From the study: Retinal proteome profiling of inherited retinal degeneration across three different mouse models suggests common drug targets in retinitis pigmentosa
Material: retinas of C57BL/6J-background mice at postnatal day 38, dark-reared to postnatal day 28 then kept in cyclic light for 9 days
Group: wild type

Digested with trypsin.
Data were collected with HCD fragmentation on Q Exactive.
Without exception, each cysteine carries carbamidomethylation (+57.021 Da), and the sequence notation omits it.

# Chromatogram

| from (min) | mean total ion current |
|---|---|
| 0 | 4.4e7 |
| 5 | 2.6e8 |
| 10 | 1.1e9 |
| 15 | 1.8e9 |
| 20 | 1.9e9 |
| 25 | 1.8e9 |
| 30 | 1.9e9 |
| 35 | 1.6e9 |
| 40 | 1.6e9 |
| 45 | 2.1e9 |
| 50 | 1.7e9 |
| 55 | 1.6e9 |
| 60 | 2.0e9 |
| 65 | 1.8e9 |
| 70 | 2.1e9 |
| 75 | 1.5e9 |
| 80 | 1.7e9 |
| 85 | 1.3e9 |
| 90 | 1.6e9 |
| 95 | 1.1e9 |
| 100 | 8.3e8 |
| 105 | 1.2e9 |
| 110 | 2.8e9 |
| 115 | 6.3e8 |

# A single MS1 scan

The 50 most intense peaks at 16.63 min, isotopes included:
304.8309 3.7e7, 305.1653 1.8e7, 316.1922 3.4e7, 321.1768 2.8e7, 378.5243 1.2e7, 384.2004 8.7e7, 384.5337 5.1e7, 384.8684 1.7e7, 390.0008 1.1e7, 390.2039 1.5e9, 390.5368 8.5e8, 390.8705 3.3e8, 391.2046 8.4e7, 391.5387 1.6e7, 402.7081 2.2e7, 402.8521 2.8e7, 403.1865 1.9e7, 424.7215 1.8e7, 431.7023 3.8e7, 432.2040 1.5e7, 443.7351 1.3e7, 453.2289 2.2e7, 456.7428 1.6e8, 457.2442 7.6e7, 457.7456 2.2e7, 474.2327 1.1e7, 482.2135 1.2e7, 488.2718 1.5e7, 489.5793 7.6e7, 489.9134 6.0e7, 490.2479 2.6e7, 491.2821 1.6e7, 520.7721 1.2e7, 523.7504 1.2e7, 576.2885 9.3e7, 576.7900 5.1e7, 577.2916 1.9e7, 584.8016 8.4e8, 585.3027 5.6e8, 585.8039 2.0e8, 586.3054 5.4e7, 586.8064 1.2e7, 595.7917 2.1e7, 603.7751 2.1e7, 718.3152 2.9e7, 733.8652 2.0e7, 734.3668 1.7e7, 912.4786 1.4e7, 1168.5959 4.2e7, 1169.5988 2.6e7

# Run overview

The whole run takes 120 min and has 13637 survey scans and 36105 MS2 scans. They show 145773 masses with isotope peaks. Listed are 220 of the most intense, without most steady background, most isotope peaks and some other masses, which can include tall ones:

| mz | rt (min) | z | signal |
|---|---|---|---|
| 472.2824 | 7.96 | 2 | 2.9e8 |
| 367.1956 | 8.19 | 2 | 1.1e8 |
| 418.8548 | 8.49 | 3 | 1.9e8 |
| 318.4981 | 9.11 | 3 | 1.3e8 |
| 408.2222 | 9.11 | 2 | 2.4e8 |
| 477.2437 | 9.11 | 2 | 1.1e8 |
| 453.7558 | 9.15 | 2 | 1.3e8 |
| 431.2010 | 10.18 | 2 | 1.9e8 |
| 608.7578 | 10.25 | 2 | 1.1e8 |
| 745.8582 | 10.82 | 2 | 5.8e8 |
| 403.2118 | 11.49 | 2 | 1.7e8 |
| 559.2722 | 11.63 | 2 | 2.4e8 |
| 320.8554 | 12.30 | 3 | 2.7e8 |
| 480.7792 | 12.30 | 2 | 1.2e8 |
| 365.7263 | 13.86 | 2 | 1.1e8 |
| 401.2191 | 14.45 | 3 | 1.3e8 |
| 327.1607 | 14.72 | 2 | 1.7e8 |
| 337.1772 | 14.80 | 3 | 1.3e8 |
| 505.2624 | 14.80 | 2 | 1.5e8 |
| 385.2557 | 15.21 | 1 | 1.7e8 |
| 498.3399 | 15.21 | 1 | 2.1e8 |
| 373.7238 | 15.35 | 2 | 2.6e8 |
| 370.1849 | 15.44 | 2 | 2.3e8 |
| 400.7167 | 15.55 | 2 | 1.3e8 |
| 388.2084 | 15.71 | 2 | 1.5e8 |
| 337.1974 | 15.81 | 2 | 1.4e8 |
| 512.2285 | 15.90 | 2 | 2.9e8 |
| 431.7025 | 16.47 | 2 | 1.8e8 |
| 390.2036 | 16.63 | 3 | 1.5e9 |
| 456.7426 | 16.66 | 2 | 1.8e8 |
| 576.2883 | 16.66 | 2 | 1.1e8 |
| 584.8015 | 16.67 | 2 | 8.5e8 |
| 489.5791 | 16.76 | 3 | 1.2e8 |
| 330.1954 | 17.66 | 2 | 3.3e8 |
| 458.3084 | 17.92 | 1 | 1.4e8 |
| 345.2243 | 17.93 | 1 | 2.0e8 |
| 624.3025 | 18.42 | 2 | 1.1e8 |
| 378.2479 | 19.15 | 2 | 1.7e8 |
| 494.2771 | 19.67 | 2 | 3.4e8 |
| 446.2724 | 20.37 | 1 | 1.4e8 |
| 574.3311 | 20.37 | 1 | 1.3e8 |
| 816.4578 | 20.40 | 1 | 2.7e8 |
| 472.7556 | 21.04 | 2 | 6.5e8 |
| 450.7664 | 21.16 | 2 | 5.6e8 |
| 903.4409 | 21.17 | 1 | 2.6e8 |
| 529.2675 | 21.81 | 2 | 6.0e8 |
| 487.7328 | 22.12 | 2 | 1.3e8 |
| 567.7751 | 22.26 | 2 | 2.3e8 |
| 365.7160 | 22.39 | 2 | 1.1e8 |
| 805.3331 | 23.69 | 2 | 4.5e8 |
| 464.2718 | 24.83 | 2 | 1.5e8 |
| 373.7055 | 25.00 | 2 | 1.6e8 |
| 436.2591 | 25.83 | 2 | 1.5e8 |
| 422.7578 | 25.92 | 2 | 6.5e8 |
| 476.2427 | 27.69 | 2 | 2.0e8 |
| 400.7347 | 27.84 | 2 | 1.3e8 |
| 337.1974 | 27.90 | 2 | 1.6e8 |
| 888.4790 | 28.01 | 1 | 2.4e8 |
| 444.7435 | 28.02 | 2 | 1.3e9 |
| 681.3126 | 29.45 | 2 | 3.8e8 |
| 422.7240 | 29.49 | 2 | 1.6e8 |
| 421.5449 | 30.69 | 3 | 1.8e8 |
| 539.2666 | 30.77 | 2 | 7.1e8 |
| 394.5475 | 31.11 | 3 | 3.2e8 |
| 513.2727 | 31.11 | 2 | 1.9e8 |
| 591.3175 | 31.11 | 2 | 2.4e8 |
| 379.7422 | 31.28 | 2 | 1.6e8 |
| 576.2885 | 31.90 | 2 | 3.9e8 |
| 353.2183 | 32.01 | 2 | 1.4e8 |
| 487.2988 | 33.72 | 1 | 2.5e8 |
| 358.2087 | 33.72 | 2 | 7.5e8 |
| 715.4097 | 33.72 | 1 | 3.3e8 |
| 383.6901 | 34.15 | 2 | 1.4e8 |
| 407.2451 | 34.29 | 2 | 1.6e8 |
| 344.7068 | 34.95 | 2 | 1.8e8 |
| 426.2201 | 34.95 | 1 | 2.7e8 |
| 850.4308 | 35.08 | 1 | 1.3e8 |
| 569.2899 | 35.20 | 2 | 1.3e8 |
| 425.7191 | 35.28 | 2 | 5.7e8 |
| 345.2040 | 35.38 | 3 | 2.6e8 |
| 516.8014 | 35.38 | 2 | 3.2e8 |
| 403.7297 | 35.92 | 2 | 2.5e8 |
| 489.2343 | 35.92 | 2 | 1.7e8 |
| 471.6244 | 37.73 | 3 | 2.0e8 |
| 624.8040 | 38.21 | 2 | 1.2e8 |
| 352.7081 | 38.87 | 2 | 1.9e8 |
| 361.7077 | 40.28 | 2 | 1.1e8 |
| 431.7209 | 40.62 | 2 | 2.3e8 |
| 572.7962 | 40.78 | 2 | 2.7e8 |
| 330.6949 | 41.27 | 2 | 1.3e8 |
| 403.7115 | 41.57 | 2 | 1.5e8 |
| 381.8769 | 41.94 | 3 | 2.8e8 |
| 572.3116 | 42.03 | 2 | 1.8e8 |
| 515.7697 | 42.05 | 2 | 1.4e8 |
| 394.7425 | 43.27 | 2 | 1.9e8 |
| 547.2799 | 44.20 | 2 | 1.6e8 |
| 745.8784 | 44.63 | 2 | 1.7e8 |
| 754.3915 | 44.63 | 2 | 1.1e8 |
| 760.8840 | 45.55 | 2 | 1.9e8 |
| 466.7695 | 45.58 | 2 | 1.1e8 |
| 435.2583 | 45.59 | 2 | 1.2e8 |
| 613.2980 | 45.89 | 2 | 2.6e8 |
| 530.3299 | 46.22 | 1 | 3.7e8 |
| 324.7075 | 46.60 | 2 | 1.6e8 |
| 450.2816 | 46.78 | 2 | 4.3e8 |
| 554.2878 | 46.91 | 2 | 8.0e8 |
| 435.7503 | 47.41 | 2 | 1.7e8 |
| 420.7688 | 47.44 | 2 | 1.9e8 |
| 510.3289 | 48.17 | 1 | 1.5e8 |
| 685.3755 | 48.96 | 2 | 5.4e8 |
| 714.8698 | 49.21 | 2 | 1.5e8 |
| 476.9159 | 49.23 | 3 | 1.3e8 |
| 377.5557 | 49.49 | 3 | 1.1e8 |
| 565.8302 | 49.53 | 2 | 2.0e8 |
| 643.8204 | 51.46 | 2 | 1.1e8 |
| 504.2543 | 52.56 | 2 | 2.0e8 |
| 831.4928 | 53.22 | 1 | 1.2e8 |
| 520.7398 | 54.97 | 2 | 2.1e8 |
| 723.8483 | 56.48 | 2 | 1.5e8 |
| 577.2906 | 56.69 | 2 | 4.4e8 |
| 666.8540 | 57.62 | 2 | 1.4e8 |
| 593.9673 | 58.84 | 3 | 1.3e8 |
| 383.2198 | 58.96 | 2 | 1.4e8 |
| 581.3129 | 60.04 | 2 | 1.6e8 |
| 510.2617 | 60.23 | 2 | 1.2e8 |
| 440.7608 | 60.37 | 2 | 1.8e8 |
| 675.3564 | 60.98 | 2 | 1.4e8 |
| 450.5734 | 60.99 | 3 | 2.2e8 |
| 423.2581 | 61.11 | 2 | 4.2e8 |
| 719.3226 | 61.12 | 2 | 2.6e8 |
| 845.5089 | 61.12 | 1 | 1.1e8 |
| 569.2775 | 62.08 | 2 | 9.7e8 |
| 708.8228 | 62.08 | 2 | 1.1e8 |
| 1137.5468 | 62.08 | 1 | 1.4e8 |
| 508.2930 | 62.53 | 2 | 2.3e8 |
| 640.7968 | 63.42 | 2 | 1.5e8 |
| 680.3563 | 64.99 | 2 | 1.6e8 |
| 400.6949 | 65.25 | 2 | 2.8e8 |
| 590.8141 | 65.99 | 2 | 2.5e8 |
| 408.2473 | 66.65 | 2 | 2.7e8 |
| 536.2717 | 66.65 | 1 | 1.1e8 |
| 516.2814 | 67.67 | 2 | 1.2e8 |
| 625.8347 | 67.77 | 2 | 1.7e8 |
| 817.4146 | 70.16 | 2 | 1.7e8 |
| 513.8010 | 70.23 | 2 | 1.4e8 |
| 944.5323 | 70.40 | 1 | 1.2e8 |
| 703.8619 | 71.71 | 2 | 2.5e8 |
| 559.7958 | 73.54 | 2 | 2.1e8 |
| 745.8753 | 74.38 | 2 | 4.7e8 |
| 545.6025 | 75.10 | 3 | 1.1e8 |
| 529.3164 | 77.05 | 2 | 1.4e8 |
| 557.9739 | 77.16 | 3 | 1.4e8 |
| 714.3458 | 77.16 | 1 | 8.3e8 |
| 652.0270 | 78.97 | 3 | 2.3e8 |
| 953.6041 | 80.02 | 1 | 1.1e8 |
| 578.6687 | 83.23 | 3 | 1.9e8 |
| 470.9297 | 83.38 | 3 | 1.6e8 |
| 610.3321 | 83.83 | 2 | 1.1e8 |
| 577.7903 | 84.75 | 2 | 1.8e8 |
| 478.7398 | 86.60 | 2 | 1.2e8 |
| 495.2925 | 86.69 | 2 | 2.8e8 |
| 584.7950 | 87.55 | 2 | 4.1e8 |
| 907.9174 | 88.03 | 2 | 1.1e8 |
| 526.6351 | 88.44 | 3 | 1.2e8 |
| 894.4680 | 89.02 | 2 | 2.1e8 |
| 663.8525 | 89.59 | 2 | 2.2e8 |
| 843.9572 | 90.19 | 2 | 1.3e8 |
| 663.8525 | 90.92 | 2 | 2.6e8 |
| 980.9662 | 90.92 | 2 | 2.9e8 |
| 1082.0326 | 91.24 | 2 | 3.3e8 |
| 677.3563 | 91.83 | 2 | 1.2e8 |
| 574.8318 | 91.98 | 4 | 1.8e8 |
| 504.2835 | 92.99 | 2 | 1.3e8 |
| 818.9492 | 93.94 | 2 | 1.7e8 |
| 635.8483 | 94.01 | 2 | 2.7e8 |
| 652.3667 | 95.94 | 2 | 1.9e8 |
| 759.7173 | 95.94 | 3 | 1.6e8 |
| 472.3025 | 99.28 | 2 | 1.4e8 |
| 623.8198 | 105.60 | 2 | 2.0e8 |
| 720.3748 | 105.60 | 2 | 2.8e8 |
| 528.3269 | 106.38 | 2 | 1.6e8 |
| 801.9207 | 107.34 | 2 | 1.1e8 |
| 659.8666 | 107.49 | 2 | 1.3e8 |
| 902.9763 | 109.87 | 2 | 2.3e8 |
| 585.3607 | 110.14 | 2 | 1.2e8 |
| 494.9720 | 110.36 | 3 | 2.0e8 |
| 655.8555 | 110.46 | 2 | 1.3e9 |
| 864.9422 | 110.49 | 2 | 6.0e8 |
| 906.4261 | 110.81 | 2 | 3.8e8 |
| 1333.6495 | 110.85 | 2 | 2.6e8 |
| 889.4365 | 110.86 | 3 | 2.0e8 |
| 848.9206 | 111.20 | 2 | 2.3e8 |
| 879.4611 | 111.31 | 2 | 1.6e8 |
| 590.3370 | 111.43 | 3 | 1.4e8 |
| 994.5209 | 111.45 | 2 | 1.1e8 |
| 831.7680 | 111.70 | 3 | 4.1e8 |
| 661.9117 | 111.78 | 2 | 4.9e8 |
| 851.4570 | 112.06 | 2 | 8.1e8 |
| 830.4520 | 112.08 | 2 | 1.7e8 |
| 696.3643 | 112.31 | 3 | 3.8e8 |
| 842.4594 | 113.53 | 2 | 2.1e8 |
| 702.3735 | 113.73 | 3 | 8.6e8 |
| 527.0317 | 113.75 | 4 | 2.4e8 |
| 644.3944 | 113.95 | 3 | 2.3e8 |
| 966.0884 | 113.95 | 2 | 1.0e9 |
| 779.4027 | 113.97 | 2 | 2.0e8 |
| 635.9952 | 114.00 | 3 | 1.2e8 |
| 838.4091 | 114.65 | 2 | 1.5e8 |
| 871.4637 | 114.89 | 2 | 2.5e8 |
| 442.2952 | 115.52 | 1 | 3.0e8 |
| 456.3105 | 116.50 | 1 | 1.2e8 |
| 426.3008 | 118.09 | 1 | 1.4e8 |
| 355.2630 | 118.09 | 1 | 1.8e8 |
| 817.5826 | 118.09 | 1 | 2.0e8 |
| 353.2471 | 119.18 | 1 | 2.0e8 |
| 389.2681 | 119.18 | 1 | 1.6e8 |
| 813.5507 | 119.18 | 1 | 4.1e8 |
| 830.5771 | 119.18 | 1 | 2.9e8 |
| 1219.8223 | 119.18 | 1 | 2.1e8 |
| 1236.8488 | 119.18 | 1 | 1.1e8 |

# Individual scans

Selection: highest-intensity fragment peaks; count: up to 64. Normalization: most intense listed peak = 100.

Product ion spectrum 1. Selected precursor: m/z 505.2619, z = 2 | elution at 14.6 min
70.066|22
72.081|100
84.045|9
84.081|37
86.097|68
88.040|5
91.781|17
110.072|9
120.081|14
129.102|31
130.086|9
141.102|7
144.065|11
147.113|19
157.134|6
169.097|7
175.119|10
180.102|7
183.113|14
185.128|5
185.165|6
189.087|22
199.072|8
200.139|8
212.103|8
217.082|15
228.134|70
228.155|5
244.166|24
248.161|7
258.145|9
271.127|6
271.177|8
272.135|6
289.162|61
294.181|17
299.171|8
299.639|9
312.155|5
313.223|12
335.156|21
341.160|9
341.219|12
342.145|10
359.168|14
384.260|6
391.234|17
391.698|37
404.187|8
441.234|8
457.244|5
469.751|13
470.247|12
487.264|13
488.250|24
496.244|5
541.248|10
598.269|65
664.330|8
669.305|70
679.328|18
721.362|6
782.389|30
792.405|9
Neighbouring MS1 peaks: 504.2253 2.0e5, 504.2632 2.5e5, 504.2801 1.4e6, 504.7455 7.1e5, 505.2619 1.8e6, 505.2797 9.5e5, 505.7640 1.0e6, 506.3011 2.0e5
Ion assignments: [(175.12, "y1 +R"), (289.16, "y2 +N"), (404.19, "y3 +D"), (541.25, "y4 +H"), (598.27, "y5 +G"), (299.64, "y5 2+"), (669.31, "y6 +A"), (335.16, "y6 2+"), (782.39, "y7 +L"), (391.70, "y7 2+"), (441.23, "y8 2+ +V"), (228.13, "b3 +AGV"), (341.22, "b4 +L"), (721.36, "b8"), (272.14, "y2-NH3"), (200.14, "a3"), (313.22, "a4"), (157.13, "LA-CO internal"), (185.13, "LA internal"), (72.08, "immonium V"), (86.10, "immonium L/I"), (88.04, "immonium D"), (110.07, "immonium H")]
Candidate peptides:
* AGVLAGHDNR (prob. 99%)
From: Guanine nucleotide-binding protein G(I)/G(S)/G(T) subunit beta-1 (Gnb1, P62874) (or a close relative)

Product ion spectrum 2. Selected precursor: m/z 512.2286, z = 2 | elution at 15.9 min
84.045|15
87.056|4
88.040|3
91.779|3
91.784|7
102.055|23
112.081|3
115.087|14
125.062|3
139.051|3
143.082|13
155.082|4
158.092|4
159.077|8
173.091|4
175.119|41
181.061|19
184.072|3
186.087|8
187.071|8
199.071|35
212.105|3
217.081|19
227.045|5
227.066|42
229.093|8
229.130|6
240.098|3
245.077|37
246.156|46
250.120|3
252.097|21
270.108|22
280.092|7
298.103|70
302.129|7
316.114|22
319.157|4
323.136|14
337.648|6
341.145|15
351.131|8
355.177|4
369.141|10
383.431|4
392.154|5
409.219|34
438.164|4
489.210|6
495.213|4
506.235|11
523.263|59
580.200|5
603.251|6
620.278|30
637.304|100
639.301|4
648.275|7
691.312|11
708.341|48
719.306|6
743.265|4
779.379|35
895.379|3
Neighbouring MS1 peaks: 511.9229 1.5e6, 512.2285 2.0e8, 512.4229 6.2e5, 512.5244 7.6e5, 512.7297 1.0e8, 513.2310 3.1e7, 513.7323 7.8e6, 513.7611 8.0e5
Ion assignments: [(175.12, "y1 +R"), (246.16, "y2 +A"), (409.22, "y3 +Y"), (523.26, "y4 +N"), (637.30, "y5 +N"), (319.16, "y5 2+"), (708.34, "y6 +A"), (779.38, "y7 +A"), (245.08, "b2 +ED"), (316.11, "b3 +A"), (158.09, "y1-NH3"), (229.13, "y2-NH3"), (506.24, "y4-NH3"), (620.28, "y5-NH3"), (691.31, "y6-NH3"), (227.07, "b2-H2O"), (298.10, "b3-H2O"), (369.14, "b4-H2O"), (102.06, "a1"), (217.08, "a2"), (115.09, "AA-CO internal"), (143.08, "AA internal"), (159.08, "DA-CO internal"), (186.09, "AN internal"), (187.07, "DA internal"), (229.09, "NN internal"), (392.15, "NNY internal"), (84.05, "immonium E-H2O"), (87.06, "immonium N"), (88.04, "immonium D")]
Candidate peptides:
* EDAANNYAR (prob. 99%)
From: Tubulin alpha-1A chain (Tuba1a, P68369) (or a close relative)

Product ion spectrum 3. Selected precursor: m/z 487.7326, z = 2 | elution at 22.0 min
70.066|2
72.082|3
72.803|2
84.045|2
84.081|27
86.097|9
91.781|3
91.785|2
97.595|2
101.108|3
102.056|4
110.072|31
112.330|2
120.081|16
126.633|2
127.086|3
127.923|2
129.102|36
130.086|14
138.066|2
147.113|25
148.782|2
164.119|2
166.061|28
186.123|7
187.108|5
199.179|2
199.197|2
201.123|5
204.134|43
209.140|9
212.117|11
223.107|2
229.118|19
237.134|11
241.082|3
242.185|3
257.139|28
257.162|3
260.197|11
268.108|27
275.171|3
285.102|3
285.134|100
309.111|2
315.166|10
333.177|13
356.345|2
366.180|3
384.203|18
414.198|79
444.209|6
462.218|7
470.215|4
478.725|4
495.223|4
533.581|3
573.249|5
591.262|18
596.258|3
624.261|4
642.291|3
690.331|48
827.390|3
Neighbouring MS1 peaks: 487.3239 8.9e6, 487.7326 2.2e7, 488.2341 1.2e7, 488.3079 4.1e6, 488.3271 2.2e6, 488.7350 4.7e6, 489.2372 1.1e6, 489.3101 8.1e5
Ion assignments: [(147.11, "y1 +K"), (204.13, "y2 +G"), (333.18, "y3 +E"), (462.22, "y4 +E"), (591.26, "y5 +E"), (690.33, "y6 +V"), (827.39, "y7 +H"), (414.20, "y7 2+"), (285.13, "b2 +FH"), (384.20, "b3 +V"), (642.29, "b5 +EE"), (129.10, "y1-H2O"), (130.09, "y1-NH3"), (186.12, "y2-H2O"), (187.11, "y2-NH3"), (315.17, "y3-H2O"), (444.21, "y4-H2O"), (573.25, "y5-H2O"), (257.14, "a2"), (478.73, "p-H2O 2+"), (201.12, "VE-CO internal"), (209.14, "HV-CO internal"), (229.12, "VE internal"), (237.13, "HV internal"), (366.18, "HVE internal"), (495.22, "HVEE internal"), (72.08, "immonium V"), (84.05, "immonium E-H2O"), (84.08, "immonium K-NH3"), (101.11, "immonium K"), (102.06, "immonium E"), (110.07, "immonium H"), (120.08, "immonium F")]
Candidate peptides:
* FHVEEEGK (prob. 99%)
From: Phosphoglycerate kinase 1 (Pgk1, P09411) (or a close relative)

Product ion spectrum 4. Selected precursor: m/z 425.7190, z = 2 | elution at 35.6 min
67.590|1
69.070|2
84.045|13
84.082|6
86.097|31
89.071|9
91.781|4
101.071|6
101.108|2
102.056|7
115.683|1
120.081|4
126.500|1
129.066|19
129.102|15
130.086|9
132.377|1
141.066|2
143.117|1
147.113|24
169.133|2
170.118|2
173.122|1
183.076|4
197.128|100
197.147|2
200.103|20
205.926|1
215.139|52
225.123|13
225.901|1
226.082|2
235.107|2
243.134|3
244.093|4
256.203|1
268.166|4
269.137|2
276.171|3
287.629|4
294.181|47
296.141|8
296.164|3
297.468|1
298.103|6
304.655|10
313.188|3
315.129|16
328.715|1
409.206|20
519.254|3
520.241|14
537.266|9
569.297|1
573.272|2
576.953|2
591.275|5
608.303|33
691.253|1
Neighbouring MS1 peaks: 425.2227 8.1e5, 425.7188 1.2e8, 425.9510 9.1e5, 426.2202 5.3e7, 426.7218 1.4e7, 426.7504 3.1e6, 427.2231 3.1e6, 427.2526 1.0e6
Ion assignments: [(147.11, "y1 +K"), (294.18, "y2 +F"), (409.21, "y3 +D"), (537.27, "y4 +Q"), (269.14, "y4 2+"), (608.30, "y5 +A"), (304.66, "y5 2+"), (243.13, "b2 +EI"), (129.10, "y1-H2O"), (130.09, "y1-NH3"), (276.17, "y2-H2O"), (519.25, "y4-H2O"), (520.24, "y4-NH3"), (591.28, "y5-NH3"), (296.14, "y5-NH3 2+"), (225.12, "b2-H2O"), (102.06, "a1"), (215.14, "a2"), (200.10, "AQ internal"), (244.09, "QD internal"), (313.19, "IAQ internal"), (315.13, "AQD internal"), (84.05, "immonium E-H2O"), (84.08, "immonium K-NH3"), (86.10, "immonium L/I"), (101.07, "immonium Q"), (101.11, "immonium K"), (120.08, "immonium F")]
Candidate peptides:
* EIAQDFK (prob. 99%)
From: Histone H3.3 (H3-3a, P84244) (or a close relative)

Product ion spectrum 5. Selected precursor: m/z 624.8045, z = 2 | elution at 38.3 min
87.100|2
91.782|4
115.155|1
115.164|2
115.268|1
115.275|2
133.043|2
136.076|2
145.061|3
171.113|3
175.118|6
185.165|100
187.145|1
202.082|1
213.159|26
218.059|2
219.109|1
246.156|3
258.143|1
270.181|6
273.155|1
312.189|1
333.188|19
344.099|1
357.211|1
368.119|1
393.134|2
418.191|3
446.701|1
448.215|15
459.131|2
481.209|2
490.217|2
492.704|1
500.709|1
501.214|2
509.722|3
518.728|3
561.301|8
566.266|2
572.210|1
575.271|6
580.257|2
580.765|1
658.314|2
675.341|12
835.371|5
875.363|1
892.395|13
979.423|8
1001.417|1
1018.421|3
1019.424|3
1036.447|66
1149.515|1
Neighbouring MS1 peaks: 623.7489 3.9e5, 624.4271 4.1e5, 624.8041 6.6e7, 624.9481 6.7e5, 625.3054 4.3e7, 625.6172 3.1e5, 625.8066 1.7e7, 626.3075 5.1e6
Ion assignments: [(175.12, "y1 +R"), (246.16, "y2 +A"), (333.19, "y3 +S"), (448.22, "y4 +D"), (561.30, "y5 +L"), (675.34, "y6 +N"), (835.37, "y7 +C"), (418.19, "y7 2+"), (892.40, "y8 +G"), (446.70, "y8 2+"), (979.42, "y9 +S"), (490.22, "y9 2+"), (1036.45, "y10 +G"), (518.73, "y10 2+"), (575.27, "y11 2+ +I"), (213.16, "b2 +VI"), (270.18, "b3 +G"), (357.21, "b4 +S"), (658.31, "y6-NH3"), (875.36, "y8-NH3"), (481.21, "y9-H2O 2+"), (1019.42, "y10-NH3"), (509.72, "y10-H2O 2+"), (566.27, "y11-H2O 2+"), (185.17, "a2"), (145.06, "GS internal"), (171.11, "IG internal"), (202.08, "GSG internal"), (218.06, "GC internal"), (258.14, "IGS internal"), (133.04, "immonium C(cam)")]
Candidate peptides:
* VIGSGCNLDSAR (prob. 99%)
From: L-lactate dehydrogenase A chain (Ldha, P06151) (or a close relative)

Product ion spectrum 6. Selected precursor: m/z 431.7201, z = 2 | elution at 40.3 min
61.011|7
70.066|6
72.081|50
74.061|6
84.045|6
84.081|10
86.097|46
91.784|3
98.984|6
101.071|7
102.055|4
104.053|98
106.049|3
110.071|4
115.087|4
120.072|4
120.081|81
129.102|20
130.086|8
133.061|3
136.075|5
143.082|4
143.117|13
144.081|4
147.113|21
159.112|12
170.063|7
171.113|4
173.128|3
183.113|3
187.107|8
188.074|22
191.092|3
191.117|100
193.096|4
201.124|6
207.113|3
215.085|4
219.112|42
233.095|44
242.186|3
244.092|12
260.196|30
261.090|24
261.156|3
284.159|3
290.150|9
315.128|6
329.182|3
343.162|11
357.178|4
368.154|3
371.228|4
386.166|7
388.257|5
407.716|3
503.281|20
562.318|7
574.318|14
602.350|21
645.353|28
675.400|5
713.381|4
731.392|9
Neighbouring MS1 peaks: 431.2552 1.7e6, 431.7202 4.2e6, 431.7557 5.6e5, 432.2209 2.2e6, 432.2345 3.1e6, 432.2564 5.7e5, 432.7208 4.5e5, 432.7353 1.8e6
Ion assignments: [(147.11, "y1 +K"), (260.20, "y2 +L"), (388.26, "y3 +Q"), (503.28, "y4 +D"), (602.35, "y5 +V"), (731.39, "y6 +E"), (261.09, "b2 +ME"), (129.10, "y1-H2O"), (130.09, "y1-NH3"), (242.19, "y2-H2O"), (371.23, "y3-NH3"), (713.38, "y6-H2O"), (233.10, "a2"), (244.09, "DQ internal"), (343.16, "VDQ internal"), (357.18, "DQL internal"), (72.08, "immonium V"), (84.05, "immonium E-H2O"), (84.08, "immonium K-NH3"), (86.10, "immonium L/I"), (101.07, "immonium Q"), (102.06, "immonium E"), (104.05, "immonium M")]
Candidate peptides:
* MEVDQLK (prob. 99%)
From: Guanine nucleotide-binding protein G(T) subunit gamma-T1 (Gngt1, Q61012)

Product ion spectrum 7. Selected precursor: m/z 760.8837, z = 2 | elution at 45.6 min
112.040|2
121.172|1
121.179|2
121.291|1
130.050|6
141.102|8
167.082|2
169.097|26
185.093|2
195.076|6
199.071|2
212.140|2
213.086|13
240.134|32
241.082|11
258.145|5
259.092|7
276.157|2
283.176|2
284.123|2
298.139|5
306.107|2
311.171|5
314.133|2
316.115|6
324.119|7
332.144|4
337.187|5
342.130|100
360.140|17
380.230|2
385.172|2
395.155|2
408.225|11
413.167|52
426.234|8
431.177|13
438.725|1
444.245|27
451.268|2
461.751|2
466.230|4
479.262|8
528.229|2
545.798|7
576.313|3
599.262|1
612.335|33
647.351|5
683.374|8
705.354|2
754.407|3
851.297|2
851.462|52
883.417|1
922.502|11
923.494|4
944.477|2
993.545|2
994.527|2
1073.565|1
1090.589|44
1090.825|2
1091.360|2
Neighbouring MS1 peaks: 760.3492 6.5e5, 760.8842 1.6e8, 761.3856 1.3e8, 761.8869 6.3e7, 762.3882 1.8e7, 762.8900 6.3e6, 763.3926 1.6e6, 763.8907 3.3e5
Ion assignments: [(276.16, "y2 +EK"), (444.25, "y4 +PA"), (612.34, "y6 +PA"), (683.37, "y7 +A"), (754.41, "y8 +A"), (851.46, "y9 +P"), (426.23, "y9 2+"), (922.50, "y10 +A"), (461.75, "y10 2+"), (993.55, "y11 +A"), (1090.59, "y12 +P"), (545.80, "y12 2+"), (130.05, "b1 +[Acetyl]-S"), (259.09, "b2 +E"), (360.14, "b3 +T"), (431.18, "b4 +A"), (528.23, "b5 +P"), (599.26, "b6 +A"), (258.15, "y2-H2O"), (1073.57, "y12-NH3"), (241.08, "b2-H2O"), (342.13, "b3-H2O"), (413.17, "b4-H2O"), (332.14, "a3"), (141.10, "AP-CO internal"), (169.10, "AP internal"), (240.13, "APA internal"), (298.14, "PAE internal"), (311.17, "APAA internal"), (337.19, "PAAP internal"), (408.23, "PAAPA internal"), (466.23, "PAPAE internal"), (479.26, "PAAPAA internal")]
Candidate peptides:
* [Acetyl]-SETAPAAPAAPAPAEK (prob. 99%)
From: Histone H1.4 (H1-4, P43274)

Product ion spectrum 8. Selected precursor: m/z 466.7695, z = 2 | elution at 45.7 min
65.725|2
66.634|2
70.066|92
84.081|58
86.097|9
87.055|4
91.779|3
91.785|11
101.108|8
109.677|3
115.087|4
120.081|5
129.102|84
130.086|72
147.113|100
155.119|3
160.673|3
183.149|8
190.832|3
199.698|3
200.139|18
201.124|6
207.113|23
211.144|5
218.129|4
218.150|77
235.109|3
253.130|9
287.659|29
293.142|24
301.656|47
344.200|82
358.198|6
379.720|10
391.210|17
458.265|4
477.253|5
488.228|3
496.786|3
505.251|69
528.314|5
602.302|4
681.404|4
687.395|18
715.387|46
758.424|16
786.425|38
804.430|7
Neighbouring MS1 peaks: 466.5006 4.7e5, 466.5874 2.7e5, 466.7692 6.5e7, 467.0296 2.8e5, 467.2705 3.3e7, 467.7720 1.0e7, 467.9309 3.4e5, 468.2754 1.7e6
Ion assignments: [(147.11, "y1 +K"), (218.15, "y2 +A"), (235.11, "b2 +SF"), (391.21, "b3 +R"), (505.25, "b4 +N"), (253.13, "b4 2+"), (602.30, "b5 +P"), (301.66, "b5 2+"), (715.39, "b6 +L"), (358.20, "b6 2+"), (786.43, "b7 +A"), (129.10, "y1-H2O"), (130.09, "y1-NH3"), (200.14, "y2-H2O"), (201.12, "y2-NH3"), (681.40, "y6-NH3"), (488.23, "b4-NH3"), (293.14, "b5-NH3 2+"), (207.11, "a2"), (477.25, "a4"), (687.40, "a6"), (183.15, "PL-CO internal"), (211.14, "PL internal"), (70.07, "immonium P"), (84.08, "immonium K-NH3"), (86.10, "immonium L/I"), (87.06, "immonium N"), (101.11, "immonium K"), (120.08, "immonium F")]
Candidate peptides:
* SFRNPLAK (prob. 99%)
From: Alpha-enolase (Eno1, P17182)

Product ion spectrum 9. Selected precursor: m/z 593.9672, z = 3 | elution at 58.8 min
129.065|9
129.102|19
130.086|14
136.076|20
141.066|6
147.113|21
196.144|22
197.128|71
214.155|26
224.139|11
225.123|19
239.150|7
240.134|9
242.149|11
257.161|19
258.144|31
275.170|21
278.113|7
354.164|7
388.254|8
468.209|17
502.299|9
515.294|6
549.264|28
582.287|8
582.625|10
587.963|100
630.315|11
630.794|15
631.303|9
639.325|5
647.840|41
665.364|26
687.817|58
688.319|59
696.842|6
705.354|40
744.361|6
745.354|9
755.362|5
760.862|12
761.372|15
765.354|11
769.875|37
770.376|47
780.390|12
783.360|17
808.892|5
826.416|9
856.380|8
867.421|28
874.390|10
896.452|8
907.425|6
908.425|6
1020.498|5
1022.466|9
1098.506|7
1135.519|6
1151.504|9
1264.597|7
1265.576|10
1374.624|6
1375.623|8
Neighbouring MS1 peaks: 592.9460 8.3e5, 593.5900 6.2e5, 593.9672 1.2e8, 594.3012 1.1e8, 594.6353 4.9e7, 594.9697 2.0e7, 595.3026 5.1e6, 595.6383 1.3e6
Ion assignments: [(147.11, "y1 +K"), (275.17, "y2 +Q"), (388.25, "y3 +I"), (502.30, "y4 +N"), (665.36, "y5 +Y"), (780.39, "y6 +D"), (867.42, "y7 +S"), (647.84, "y11 2+"), (705.35, "y12 2+ +D"), (769.88, "y13 2+ +E"), (826.42, "y14 2+ +L"), (242.15, "b2 +QL"), (129.10, "y1-H2O"), (130.09, "y1-NH3"), (257.16, "y2-H2O"), (258.14, "y2-NH3"), (639.33, "y11-NH3 2+"), (696.84, "y12-NH3 2+"), (224.14, "b2-H2O"), (225.12, "b2-NH3"), (354.16, "b3-NH3"), (468.21, "b4-H2O"), (783.36, "b7-NH3"), (896.45, "b8-NH3"), (1098.51, "b10-NH3"), (549.26, "b10-H2O 2+"), (630.79, "b11-H2O 2+"), (1374.62, "b12-H2O"), (687.82, "b12-H2O 2+"), (744.36, "b13-H2O 2+"), (214.16, "a2"), (587.96, "p-H2O 3+"), (278.11, "YN internal"), (136.08, "immonium Y"), (688.32, "b12-H2O 2+ isotope"), (770.38, "y13 2+ isotope"), (1375.62, "b12-H2O isotope")]
Candidate peptides:
* QLEDGRTLSDYNIQK (prob. 99%)
From: Ubiquitin-ribosomal protein eS31 fusion protein (Rps27a, P62983) (or a close relative)

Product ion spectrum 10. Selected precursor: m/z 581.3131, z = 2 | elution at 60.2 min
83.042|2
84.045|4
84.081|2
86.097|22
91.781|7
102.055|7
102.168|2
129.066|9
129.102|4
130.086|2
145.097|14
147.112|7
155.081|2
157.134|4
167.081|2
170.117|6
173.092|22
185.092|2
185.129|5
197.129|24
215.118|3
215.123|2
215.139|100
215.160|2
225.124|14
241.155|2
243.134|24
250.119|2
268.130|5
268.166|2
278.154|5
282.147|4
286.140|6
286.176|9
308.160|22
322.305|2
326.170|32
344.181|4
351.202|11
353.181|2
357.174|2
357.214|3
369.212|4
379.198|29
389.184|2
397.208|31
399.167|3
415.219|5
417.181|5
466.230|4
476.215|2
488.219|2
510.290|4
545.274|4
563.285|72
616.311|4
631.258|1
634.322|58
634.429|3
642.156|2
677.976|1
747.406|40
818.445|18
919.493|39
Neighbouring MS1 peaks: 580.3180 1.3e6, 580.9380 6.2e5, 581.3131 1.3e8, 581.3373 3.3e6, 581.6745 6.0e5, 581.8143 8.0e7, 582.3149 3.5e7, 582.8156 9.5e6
Ion assignments: [(147.11, "y1 +K"), (278.15, "y2 +M"), (379.20, "y3 +T"), (466.23, "y4 +S"), (563.29, "y5 +P"), (282.15, "y5 2+"), (634.32, "y6 +A"), (747.41, "y7 +L"), (818.45, "y8 +A"), (919.49, "y9 +T"), (243.13, "b2 +EI"), (344.18, "b3 +T"), (415.22, "b4 +A"), (129.10, "y1-H2O"), (130.09, "y1-NH3"), (545.27, "y5-H2O"), (616.31, "y6-H2O"), (225.12, "b2-H2O"), (326.17, "b3-H2O"), (397.21, "b4-H2O"), (510.29, "b5-H2O"), (102.06, "a1"), (215.14, "a2"), (145.10, "TA-CO internal"), (155.08, "TA-H2O internal"), (157.13, "AL-CO internal"), (167.08, "PS-H2O internal"), (173.09, "TA internal"), (185.09, "PS internal"), (185.13, "AL internal"), (268.13, "PST-H2O internal"), (268.17, "ITA-H2O internal"), (286.14, "PST internal"), (286.18, "ITA internal"), (357.17, "APST internal"), (357.21, "TALA internal"), (369.21, "LAPS internal"), (417.18, "PSTM internal"), (84.05, "immonium E-H2O"), (84.08, "immonium K-NH3"), (86.10, "immonium L/I")]
Candidate peptides:
* EITALAPSTMK (prob. 99%)
From: Actin, cytoplasmic 2 (Actg1, P63260) (or a close relative)

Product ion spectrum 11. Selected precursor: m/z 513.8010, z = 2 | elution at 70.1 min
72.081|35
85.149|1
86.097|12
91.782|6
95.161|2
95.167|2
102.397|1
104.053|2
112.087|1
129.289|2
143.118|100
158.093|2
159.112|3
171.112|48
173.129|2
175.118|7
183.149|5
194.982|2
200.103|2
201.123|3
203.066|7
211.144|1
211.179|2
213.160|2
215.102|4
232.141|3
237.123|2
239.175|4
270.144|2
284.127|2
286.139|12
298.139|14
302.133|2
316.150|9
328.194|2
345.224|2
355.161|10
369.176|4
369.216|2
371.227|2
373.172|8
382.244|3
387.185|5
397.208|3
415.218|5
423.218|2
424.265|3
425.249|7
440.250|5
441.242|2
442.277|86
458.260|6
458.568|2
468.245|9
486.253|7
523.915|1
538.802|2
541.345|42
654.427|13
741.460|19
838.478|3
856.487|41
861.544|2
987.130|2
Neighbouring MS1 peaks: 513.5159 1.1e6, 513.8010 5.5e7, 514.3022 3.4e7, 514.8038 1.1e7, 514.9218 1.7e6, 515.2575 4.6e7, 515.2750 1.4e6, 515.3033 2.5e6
Ion assignments: [(175.12, "y1 +R"), (232.14, "y2 +G"), (345.22, "y3 +I"), (442.28, "y4 +P"), (541.35, "y5 +V"), (654.43, "y6 +L"), (741.46, "y7 +S"), (856.49, "y8 +D"), (171.11, "b2 +AV"), (286.14, "b3 +D"), (373.17, "b4 +S"), (486.25, "b5 +L"), (158.09, "y1-NH3"), (328.19, "y3-NH3"), (424.27, "y4-H2O"), (425.25, "y4-NH3"), (838.48, "y8-H2O"), (355.16, "b4-H2O"), (468.25, "b5-H2O"), (143.12, "a2"), (458.26, "a5"), (173.13, "SL-CO internal"), (183.15, "PI-CO internal"), (201.12, "SL internal"), (203.07, "DS internal"), (211.14, "PI internal"), (213.16, "LV internal"), (215.10, "VD internal"), (298.14, "DSL-H2O internal"), (302.13, "VDS internal"), (316.15, "DSL internal"), (415.22, "VDSL internal"), (72.08, "immonium V"), (86.10, "immonium L/I"), (112.09, "immonium R-NH3")]
Candidate peptides:
* AVDSLVPIGR (prob. 99%)
From: ATP synthase F(1) complex subunit alpha, mitochondrial (Atp5f1a, Q03265)

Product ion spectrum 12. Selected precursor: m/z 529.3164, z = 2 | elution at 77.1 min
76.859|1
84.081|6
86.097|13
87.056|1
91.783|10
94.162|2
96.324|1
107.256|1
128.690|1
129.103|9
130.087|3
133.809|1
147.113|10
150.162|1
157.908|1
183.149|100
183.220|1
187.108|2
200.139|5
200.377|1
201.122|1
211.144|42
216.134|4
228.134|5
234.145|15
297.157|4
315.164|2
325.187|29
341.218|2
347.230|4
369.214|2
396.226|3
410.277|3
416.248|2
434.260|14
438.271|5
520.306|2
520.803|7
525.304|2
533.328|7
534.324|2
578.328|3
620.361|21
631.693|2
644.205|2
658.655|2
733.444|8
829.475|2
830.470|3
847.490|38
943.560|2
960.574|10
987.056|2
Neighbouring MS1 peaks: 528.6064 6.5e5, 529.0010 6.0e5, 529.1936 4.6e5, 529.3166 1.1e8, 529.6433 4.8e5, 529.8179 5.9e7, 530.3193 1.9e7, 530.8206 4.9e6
Ion assignments: [(147.11, "y1 +K"), (234.15, "y2 +S"), (347.23, "y3 +L"), (434.26, "y4 +S"), (533.33, "y5 +V"), (620.36, "y6 +S"), (733.44, "y7 +L"), (847.49, "y8 +N"), (960.57, "y9 +L"), (211.14, "b2 +PL"), (325.19, "b3 +N"), (438.27, "b4 +L"), (525.30, "b5 +S"), (129.10, "y1-H2O"), (130.09, "y1-NH3"), (216.13, "y2-H2O"), (416.25, "y4-H2O"), (829.48, "y8-H2O"), (830.47, "y8-NH3"), (183.15, "a2"), (410.28, "a4"), (520.31, "p-H2O 2+"), (520.80, "p-NH3 2+"), (187.11, "SV internal"), (200.14, "LN-CO internal"), (201.12, "LS internal"), (228.13, "LN internal"), (297.16, "NLS-H2O internal"), (315.16, "NLS internal"), (341.22, "LNL internal"), (84.08, "immonium K-NH3"), (86.10, "immonium L/I"), (87.06, "immonium N")]
Candidate peptides:
* PLNLSVSLSK (prob. 99%)
From: S-arrestin (Sag, P20443)

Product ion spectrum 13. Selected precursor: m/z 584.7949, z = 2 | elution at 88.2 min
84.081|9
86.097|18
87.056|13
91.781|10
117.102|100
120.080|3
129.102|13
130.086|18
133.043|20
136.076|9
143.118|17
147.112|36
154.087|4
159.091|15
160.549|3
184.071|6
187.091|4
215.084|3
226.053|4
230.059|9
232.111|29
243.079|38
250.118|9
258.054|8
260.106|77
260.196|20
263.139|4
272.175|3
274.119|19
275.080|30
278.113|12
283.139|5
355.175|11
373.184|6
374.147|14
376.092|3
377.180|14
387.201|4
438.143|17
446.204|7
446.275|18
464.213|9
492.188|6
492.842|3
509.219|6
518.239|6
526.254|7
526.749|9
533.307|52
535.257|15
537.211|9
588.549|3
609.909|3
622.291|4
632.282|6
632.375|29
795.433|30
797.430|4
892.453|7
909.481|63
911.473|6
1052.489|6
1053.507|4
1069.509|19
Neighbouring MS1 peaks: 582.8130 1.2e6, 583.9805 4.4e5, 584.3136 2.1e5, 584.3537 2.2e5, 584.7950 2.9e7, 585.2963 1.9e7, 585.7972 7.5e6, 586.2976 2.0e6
Ion assignments: [(147.11, "y1 +K"), (260.20, "y2 +I"), (446.28, "y3 +W"), (533.31, "y4 +S"), (632.38, "y5 +V"), (795.43, "y6 +Y"), (909.48, "y7 +N"), (1069.51, "y8 +C"), (535.26, "y8 2+"), (260.11, "b2 +VC"), (374.15, "b3 +N"), (537.21, "b4 +Y"), (129.10, "y1-H2O"), (130.09, "y1-NH3"), (892.45, "y7-NH3"), (1052.49, "y8-NH3"), (526.25, "y8-H2O 2+"), (526.75, "y8-NH3 2+"), (232.11, "a2"), (509.22, "a4"), (250.12, "NY-CO internal"), (263.14, "YV internal"), (274.12, "SW internal"), (275.08, "CN internal"), (278.11, "NY internal"), (355.18, "VSW-H2O internal"), (373.18, "VSW internal"), (377.18, "NYV internal"), (387.20, "SWI internal"), (438.14, "CNY internal"), (464.21, "NYVS internal"), (84.08, "immonium K-NH3"), (86.10, "immonium L/I"), (87.06, "immonium N"), (133.04, "immonium C(cam)"), (136.08, "immonium Y"), (159.09, "immonium W")]
Candidate peptides:
* VCNYVSWIK (prob. 99%)
From: Serine protease 1 (PRSS1, P00760, Bos taurus), a common contaminant

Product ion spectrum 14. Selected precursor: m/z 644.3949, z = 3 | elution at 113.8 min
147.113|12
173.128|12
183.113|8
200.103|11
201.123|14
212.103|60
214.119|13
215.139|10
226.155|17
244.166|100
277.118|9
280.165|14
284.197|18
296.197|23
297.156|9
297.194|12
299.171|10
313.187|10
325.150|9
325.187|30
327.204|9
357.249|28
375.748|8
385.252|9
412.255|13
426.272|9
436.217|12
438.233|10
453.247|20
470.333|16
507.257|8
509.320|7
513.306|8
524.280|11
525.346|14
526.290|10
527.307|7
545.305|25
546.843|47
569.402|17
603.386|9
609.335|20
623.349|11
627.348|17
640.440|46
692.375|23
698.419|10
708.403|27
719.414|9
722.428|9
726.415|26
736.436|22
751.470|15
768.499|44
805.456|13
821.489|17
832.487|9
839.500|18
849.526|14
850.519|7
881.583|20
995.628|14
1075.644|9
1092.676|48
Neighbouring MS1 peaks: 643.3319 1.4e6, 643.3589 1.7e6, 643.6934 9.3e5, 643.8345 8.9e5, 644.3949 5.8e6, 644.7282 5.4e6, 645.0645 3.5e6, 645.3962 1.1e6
Ion assignments: [(147.11, "y1 +K"), (244.17, "y2 +P"), (357.25, "y3 +L"), (470.33, "y4 +L"), (569.40, "y5 +V"), (640.44, "y6 +A"), (768.50, "y7 +Q"), (881.58, "y8 +I"), (995.63, "y9 +N"), (1092.68, "y10 +P"), (546.84, "y10 2+"), (603.39, "y11 2+ +L"), (201.12, "b2 +VT"), (513.31, "b5 +IAQ"), (627.35, "b7 +GG"), (726.42, "b8 +V"), (839.50, "b9 +L"), (226.16, "y2-H2O"), (751.47, "y7-NH3"), (1075.64, "y10-NH3"), (183.11, "b2-H2O"), (296.20, "b3-H2O"), (609.34, "b7-H2O"), (708.40, "b8-H2O"), (821.49, "b9-H2O"), (173.13, "a2"), (698.42, "a8"), (200.10, "AQ internal"), (212.10, "PN internal"), (214.12, "GGV internal"), (215.14, "TI internal"), (284.20, "AVL internal"), (299.17, "QAV internal"), (313.19, "IAQ internal"), (325.19, "LPN internal"), (327.20, "GGVL internal"), (412.26, "IQAV internal"), (453.25, "PNIQ internal"), (524.28, "PNIQA internal"), (623.35, "PNIQAV internal")]
Candidate peptides:
* VTIAQGGVLPNIQAVLLPK (prob. 99%)
From: Histone H2AX (H2ax, P27661) (or a close relative)

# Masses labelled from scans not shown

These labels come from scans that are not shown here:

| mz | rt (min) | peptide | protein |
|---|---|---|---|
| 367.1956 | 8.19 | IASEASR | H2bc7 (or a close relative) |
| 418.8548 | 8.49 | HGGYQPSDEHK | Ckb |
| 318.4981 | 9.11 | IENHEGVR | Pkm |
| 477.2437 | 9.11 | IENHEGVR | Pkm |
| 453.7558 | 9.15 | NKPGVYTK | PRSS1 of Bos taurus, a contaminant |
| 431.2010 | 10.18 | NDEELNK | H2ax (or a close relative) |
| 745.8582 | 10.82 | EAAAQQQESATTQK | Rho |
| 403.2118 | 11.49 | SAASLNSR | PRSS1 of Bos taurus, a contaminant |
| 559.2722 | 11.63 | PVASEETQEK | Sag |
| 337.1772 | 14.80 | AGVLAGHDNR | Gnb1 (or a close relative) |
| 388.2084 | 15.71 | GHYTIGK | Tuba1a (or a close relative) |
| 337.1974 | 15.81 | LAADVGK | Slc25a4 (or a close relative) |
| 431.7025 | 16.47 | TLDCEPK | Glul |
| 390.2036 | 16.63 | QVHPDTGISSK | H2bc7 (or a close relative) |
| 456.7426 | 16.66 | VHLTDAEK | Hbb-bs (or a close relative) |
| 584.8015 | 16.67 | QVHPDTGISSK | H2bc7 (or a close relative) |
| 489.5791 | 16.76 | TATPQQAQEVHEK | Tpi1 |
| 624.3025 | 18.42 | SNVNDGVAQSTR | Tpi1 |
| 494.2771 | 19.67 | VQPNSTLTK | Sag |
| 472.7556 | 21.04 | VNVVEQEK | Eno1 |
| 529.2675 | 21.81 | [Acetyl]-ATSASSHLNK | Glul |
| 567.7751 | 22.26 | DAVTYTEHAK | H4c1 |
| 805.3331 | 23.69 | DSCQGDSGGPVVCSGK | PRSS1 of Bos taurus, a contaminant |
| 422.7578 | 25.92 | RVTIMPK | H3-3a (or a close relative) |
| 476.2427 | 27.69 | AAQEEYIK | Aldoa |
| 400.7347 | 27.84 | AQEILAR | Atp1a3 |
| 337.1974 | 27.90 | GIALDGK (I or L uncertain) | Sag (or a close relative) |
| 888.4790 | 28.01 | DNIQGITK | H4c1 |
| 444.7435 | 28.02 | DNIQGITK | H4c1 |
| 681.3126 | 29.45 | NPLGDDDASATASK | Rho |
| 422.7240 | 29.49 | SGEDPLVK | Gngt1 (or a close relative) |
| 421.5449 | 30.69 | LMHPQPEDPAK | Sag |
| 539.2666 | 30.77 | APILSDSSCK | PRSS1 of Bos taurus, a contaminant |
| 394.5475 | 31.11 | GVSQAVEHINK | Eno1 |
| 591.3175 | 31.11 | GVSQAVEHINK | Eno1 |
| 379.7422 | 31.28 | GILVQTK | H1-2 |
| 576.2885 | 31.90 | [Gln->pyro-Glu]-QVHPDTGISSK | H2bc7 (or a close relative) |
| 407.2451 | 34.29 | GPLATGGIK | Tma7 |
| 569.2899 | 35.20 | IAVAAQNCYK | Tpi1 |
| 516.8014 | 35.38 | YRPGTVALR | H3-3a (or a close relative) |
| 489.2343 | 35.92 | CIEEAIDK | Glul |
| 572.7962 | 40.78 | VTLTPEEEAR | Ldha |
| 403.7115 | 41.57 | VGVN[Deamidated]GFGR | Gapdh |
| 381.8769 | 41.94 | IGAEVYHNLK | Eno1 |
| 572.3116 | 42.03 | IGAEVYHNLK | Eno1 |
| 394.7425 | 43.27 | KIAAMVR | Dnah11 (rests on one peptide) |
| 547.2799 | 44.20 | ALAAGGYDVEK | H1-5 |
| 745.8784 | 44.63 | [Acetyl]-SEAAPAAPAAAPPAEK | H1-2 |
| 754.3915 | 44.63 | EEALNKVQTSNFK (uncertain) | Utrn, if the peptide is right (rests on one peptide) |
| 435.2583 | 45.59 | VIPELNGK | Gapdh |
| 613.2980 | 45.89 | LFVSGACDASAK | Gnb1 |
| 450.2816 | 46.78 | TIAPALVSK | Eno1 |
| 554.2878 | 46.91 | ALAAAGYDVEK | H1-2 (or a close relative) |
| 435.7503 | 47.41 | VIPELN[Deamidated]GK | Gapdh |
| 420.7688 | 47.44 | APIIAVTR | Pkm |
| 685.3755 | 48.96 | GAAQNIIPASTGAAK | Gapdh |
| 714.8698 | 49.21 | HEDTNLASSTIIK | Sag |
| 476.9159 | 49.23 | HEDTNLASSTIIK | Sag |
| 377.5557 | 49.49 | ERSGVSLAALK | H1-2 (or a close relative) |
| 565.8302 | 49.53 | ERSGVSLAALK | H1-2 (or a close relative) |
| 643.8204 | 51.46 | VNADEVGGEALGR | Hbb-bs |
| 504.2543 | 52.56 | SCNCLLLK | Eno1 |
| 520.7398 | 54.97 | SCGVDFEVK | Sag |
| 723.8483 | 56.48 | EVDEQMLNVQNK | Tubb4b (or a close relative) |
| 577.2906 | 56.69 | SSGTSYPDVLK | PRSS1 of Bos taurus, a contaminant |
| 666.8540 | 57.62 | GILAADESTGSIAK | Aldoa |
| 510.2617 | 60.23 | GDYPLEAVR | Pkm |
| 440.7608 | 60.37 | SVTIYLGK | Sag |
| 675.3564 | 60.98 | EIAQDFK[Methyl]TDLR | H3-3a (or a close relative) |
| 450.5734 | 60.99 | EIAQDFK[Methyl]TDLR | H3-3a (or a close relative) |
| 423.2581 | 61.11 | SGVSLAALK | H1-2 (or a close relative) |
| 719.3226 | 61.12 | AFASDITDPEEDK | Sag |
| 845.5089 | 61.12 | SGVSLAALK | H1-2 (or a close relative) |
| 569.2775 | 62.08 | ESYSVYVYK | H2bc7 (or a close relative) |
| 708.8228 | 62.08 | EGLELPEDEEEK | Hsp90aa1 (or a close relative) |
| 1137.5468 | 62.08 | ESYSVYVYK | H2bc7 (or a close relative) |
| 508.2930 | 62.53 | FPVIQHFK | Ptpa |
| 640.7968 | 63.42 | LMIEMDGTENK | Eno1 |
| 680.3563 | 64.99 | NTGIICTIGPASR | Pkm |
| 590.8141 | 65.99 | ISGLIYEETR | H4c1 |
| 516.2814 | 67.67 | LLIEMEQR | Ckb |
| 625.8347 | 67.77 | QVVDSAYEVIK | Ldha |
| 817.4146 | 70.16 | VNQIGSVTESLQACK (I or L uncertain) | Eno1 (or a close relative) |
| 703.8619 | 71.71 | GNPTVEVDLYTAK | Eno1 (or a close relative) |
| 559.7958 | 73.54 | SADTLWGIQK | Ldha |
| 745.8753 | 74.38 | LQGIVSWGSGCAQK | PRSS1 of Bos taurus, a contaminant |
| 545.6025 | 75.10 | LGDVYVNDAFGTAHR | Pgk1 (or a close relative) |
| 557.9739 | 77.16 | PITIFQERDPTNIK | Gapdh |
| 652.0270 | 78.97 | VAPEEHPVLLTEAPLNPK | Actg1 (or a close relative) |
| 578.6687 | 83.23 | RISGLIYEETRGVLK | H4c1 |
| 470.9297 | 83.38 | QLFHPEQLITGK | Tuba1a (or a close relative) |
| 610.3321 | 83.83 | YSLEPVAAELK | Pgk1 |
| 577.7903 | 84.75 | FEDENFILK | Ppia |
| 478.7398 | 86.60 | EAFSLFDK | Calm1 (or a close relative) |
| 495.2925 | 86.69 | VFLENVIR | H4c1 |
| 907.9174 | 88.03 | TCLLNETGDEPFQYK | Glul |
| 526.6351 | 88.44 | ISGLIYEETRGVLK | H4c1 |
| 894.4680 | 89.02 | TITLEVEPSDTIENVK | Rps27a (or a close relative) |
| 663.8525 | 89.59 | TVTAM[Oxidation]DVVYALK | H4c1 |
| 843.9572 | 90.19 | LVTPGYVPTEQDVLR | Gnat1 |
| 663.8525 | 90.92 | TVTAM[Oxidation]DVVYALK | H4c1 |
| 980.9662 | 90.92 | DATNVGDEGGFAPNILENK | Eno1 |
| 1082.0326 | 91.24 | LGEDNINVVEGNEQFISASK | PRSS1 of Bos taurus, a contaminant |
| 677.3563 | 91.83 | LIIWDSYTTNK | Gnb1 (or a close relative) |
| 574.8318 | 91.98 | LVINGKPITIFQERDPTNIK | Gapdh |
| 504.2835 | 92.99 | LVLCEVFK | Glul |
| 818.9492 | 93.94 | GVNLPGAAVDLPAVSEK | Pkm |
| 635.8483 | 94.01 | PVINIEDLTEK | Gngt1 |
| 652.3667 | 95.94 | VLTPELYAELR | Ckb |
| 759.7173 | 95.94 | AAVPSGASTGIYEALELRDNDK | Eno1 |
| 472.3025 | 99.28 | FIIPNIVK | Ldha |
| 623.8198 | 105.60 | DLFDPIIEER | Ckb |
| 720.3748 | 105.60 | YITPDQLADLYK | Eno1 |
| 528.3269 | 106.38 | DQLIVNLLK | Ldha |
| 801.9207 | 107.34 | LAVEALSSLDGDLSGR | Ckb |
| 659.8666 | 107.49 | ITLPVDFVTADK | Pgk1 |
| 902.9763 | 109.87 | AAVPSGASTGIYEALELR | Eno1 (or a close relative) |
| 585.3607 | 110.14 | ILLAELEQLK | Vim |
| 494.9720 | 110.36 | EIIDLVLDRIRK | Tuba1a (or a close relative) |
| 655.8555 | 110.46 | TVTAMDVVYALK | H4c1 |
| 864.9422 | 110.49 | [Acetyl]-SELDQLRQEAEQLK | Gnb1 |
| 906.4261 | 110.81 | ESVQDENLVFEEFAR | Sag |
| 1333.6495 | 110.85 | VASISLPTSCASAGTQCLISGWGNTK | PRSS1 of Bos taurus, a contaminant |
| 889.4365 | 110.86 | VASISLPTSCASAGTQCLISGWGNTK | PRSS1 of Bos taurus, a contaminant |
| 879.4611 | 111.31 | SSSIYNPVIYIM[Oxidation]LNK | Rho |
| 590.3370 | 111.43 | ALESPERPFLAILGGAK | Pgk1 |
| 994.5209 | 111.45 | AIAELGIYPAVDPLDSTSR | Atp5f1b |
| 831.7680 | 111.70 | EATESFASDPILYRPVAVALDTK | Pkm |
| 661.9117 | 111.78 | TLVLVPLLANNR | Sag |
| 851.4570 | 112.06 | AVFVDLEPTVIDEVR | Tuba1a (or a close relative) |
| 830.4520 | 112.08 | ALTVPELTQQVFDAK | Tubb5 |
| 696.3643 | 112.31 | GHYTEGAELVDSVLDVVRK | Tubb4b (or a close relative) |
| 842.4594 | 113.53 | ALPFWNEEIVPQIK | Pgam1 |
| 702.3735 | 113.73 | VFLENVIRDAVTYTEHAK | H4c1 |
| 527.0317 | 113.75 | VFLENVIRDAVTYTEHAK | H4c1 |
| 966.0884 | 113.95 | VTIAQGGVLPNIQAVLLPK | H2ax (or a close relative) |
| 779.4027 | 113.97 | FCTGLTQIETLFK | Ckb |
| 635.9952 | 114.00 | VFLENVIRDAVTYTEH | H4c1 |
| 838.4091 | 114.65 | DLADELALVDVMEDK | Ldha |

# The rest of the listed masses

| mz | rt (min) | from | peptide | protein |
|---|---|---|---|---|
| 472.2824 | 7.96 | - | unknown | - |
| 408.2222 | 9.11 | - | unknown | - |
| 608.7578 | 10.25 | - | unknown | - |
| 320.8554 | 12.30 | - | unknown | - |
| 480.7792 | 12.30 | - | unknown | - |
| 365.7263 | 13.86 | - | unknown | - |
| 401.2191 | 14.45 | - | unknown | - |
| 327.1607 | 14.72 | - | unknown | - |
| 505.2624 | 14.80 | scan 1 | AGVLAGHDNR | Gnb1 (or a close relative) |
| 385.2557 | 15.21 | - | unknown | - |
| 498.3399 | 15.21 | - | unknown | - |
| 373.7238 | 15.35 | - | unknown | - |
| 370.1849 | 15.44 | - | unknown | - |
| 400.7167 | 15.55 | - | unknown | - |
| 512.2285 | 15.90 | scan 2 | EDAANNYAR | Tuba1a (or a close relative) |
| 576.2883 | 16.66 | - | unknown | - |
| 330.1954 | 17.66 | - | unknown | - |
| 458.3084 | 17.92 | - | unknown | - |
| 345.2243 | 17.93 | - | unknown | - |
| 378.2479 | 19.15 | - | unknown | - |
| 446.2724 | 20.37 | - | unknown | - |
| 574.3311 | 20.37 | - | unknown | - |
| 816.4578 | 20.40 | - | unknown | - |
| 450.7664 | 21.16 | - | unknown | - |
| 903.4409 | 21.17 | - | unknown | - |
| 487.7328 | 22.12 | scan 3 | FHVEEEGK | Pgk1 (or a close relative) |
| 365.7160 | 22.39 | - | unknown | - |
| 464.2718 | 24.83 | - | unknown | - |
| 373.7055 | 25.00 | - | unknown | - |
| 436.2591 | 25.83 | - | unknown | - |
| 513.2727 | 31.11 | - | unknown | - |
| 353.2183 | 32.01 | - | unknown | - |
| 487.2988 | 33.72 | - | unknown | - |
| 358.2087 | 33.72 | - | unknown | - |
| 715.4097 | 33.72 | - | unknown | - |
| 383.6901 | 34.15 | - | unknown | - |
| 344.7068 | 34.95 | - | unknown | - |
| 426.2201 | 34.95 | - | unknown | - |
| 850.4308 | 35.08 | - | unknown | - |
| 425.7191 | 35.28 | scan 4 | EIAQDFK | H3-3a (or a close relative) |
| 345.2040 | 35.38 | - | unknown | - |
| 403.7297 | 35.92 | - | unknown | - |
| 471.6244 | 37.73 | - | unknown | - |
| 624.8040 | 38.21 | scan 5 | VIGSGCNLDSAR | Ldha (or a close relative) |
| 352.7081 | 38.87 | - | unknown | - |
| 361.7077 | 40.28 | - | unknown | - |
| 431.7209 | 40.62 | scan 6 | MEVDQLK | Gngt1 |
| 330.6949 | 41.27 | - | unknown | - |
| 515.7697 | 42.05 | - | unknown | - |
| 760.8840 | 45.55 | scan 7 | [Acetyl]-SETAPAAPAAPAPAEK | H1-4 |
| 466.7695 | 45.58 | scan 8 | SFRNPLAK | Eno1 |
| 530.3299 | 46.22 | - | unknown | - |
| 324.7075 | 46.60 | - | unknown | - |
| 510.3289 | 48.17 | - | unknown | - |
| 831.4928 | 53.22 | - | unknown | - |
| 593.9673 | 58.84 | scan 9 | QLEDGRTLSDYNIQK | Rps27a (or a close relative) |
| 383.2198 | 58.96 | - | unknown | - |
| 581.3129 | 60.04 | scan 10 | EITALAPSTMK | Actg1 (or a close relative) |
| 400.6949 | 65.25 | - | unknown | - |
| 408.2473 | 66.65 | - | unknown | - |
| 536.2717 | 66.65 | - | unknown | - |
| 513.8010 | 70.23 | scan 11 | AVDSLVPIGR | Atp5f1a |
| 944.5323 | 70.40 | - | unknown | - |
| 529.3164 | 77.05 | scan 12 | PLNLSVSLSK | Sag |
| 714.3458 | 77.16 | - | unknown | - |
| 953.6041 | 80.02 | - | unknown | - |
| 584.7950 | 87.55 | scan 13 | VCNYVSWIK | PRSS1 of Bos taurus, a contaminant |
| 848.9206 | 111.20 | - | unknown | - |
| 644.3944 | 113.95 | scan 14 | VTIAQGGVLPNIQAVLLPK | H2ax (or a close relative) |
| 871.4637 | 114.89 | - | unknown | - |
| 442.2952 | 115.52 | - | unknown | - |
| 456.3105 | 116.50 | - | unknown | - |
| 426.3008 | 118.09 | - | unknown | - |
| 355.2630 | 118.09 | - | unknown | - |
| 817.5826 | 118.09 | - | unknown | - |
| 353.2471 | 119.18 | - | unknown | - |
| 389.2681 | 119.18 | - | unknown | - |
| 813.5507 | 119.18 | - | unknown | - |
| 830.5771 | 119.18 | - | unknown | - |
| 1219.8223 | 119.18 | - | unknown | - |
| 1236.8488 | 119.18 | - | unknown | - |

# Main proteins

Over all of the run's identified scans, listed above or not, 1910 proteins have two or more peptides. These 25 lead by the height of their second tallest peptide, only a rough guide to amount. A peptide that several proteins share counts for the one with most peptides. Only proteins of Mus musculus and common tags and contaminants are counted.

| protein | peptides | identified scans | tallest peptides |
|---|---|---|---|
| Histone H2B type 1-F/J/L (H2bc7, P10853) (or a close relative) | 18 | 91 | 1.8e9 1.5e9 1.5e9 |
| Histone H4 (H4c1, P62806) | 18 | 130 | 1.3e9 1.3e9 8.6e8 |
| Histone H2AX (H2ax, P27661) | 13 | 76 | 1.8e9 1.0e9 7.3e8 |
| Histone H1.2 (H1-2, P15864) | 14 | 46 | 8.0e8 7.3e8 4.2e8 |
| Histone H3.3 (H3-3a, P84244) (or a close relative) | 15 | 49 | 6.5e8 6.4e8 6.2e8 |
| Glyceraldehyde-3-phosphate dehydrogenase (Gapdh, P16858) | 40 | 224 | 5.4e8 4.7e8 2.2e8 |
| Serine protease 1 (PRSS1, P00760, Bos taurus), a common contaminant | 39 | 190 | 7.1e8 4.7e8 4.5e8 |
| Alpha-enolase (Eno1, P17182) | 44 | 242 | 6.5e8 4.3e8 3.8e8 |
| S-arrestin (Sag, P20443) | 31 | 138 | 4.9e8 3.8e8 3.4e8 |
| Rhodopsin (Rho, P15409) | 11 | 40 | 5.8e8 3.8e8 1.6e8 |
| Tubulin alpha-1A chain (Tuba1a, P68369) (or a close relative) | 30 | 130 | 8.1e8 2.9e8 2.0e8 |
| Guanine nucleotide-binding protein G(I)/G(S)/G(T) subunit beta-1 (Gnb1, P62874) | 26 | 71 | 6.0e8 2.6e8 1.7e8 |
| Actin, cytoplasmic 2 (Actg1, P63260) | 32 | 136 | 2.7e8 2.3e8 1.6e8 |
| Guanine nucleotide-binding protein G(T) subunit gamma-T1 (Gngt1, Q61012) | 5 | 24 | 2.7e8 2.3e8 1.6e8 |
| Pyruvate kinase PKM (Pkm, P52480) | 45 | 181 | 4.1e8 2.2e8 1.9e8 |
| L-lactate dehydrogenase A chain (Ldha, P06151) | 25 | 87 | 2.7e8 2.1e8 1.8e8 |
| Creatine kinase B-type (Ckb, Q04447) | 24 | 126 | 2.0e8 2.0e8 1.9e8 |
| Histone H1.4 (H1-4, P43274) | 3 | 12 | 4.0e8 1.9e8 0 |
| Glutamine synthetase (Glul, P15105) | 29 | 100 | 6.0e8 1.8e8 1.7e8 |
| Histone H1.5 (H1-5, P43276) | 5 | 21 | 1.6e8 1.6e8 5.7e7 |
| Tubulin beta-4B chain (Tubb4b, P68372) | 40 | 195 | 3.8e8 1.5e8 1.5e8 |
| Phosphoglycerate mutase 1 (Pgam1, Q9DBJ1) | 15 | 64 | 2.1e8 1.5e8 8.3e7 |
| Fructose-bisphosphate aldolase A (Aldoa, P05064) | 34 | 121 | 2.0e8 1.4e8 1.0e8 |
| Phosphoglycerate kinase 1 (Pgk1, P09411) | 32 | 122 | 1.4e8 1.3e8 1.3e8 |
| Guanine nucleotide-binding protein G(t) subunit alpha-1 (Gnat1, P20612) | 22 | 86 | 1.9e8 1.3e8 9.0e7 |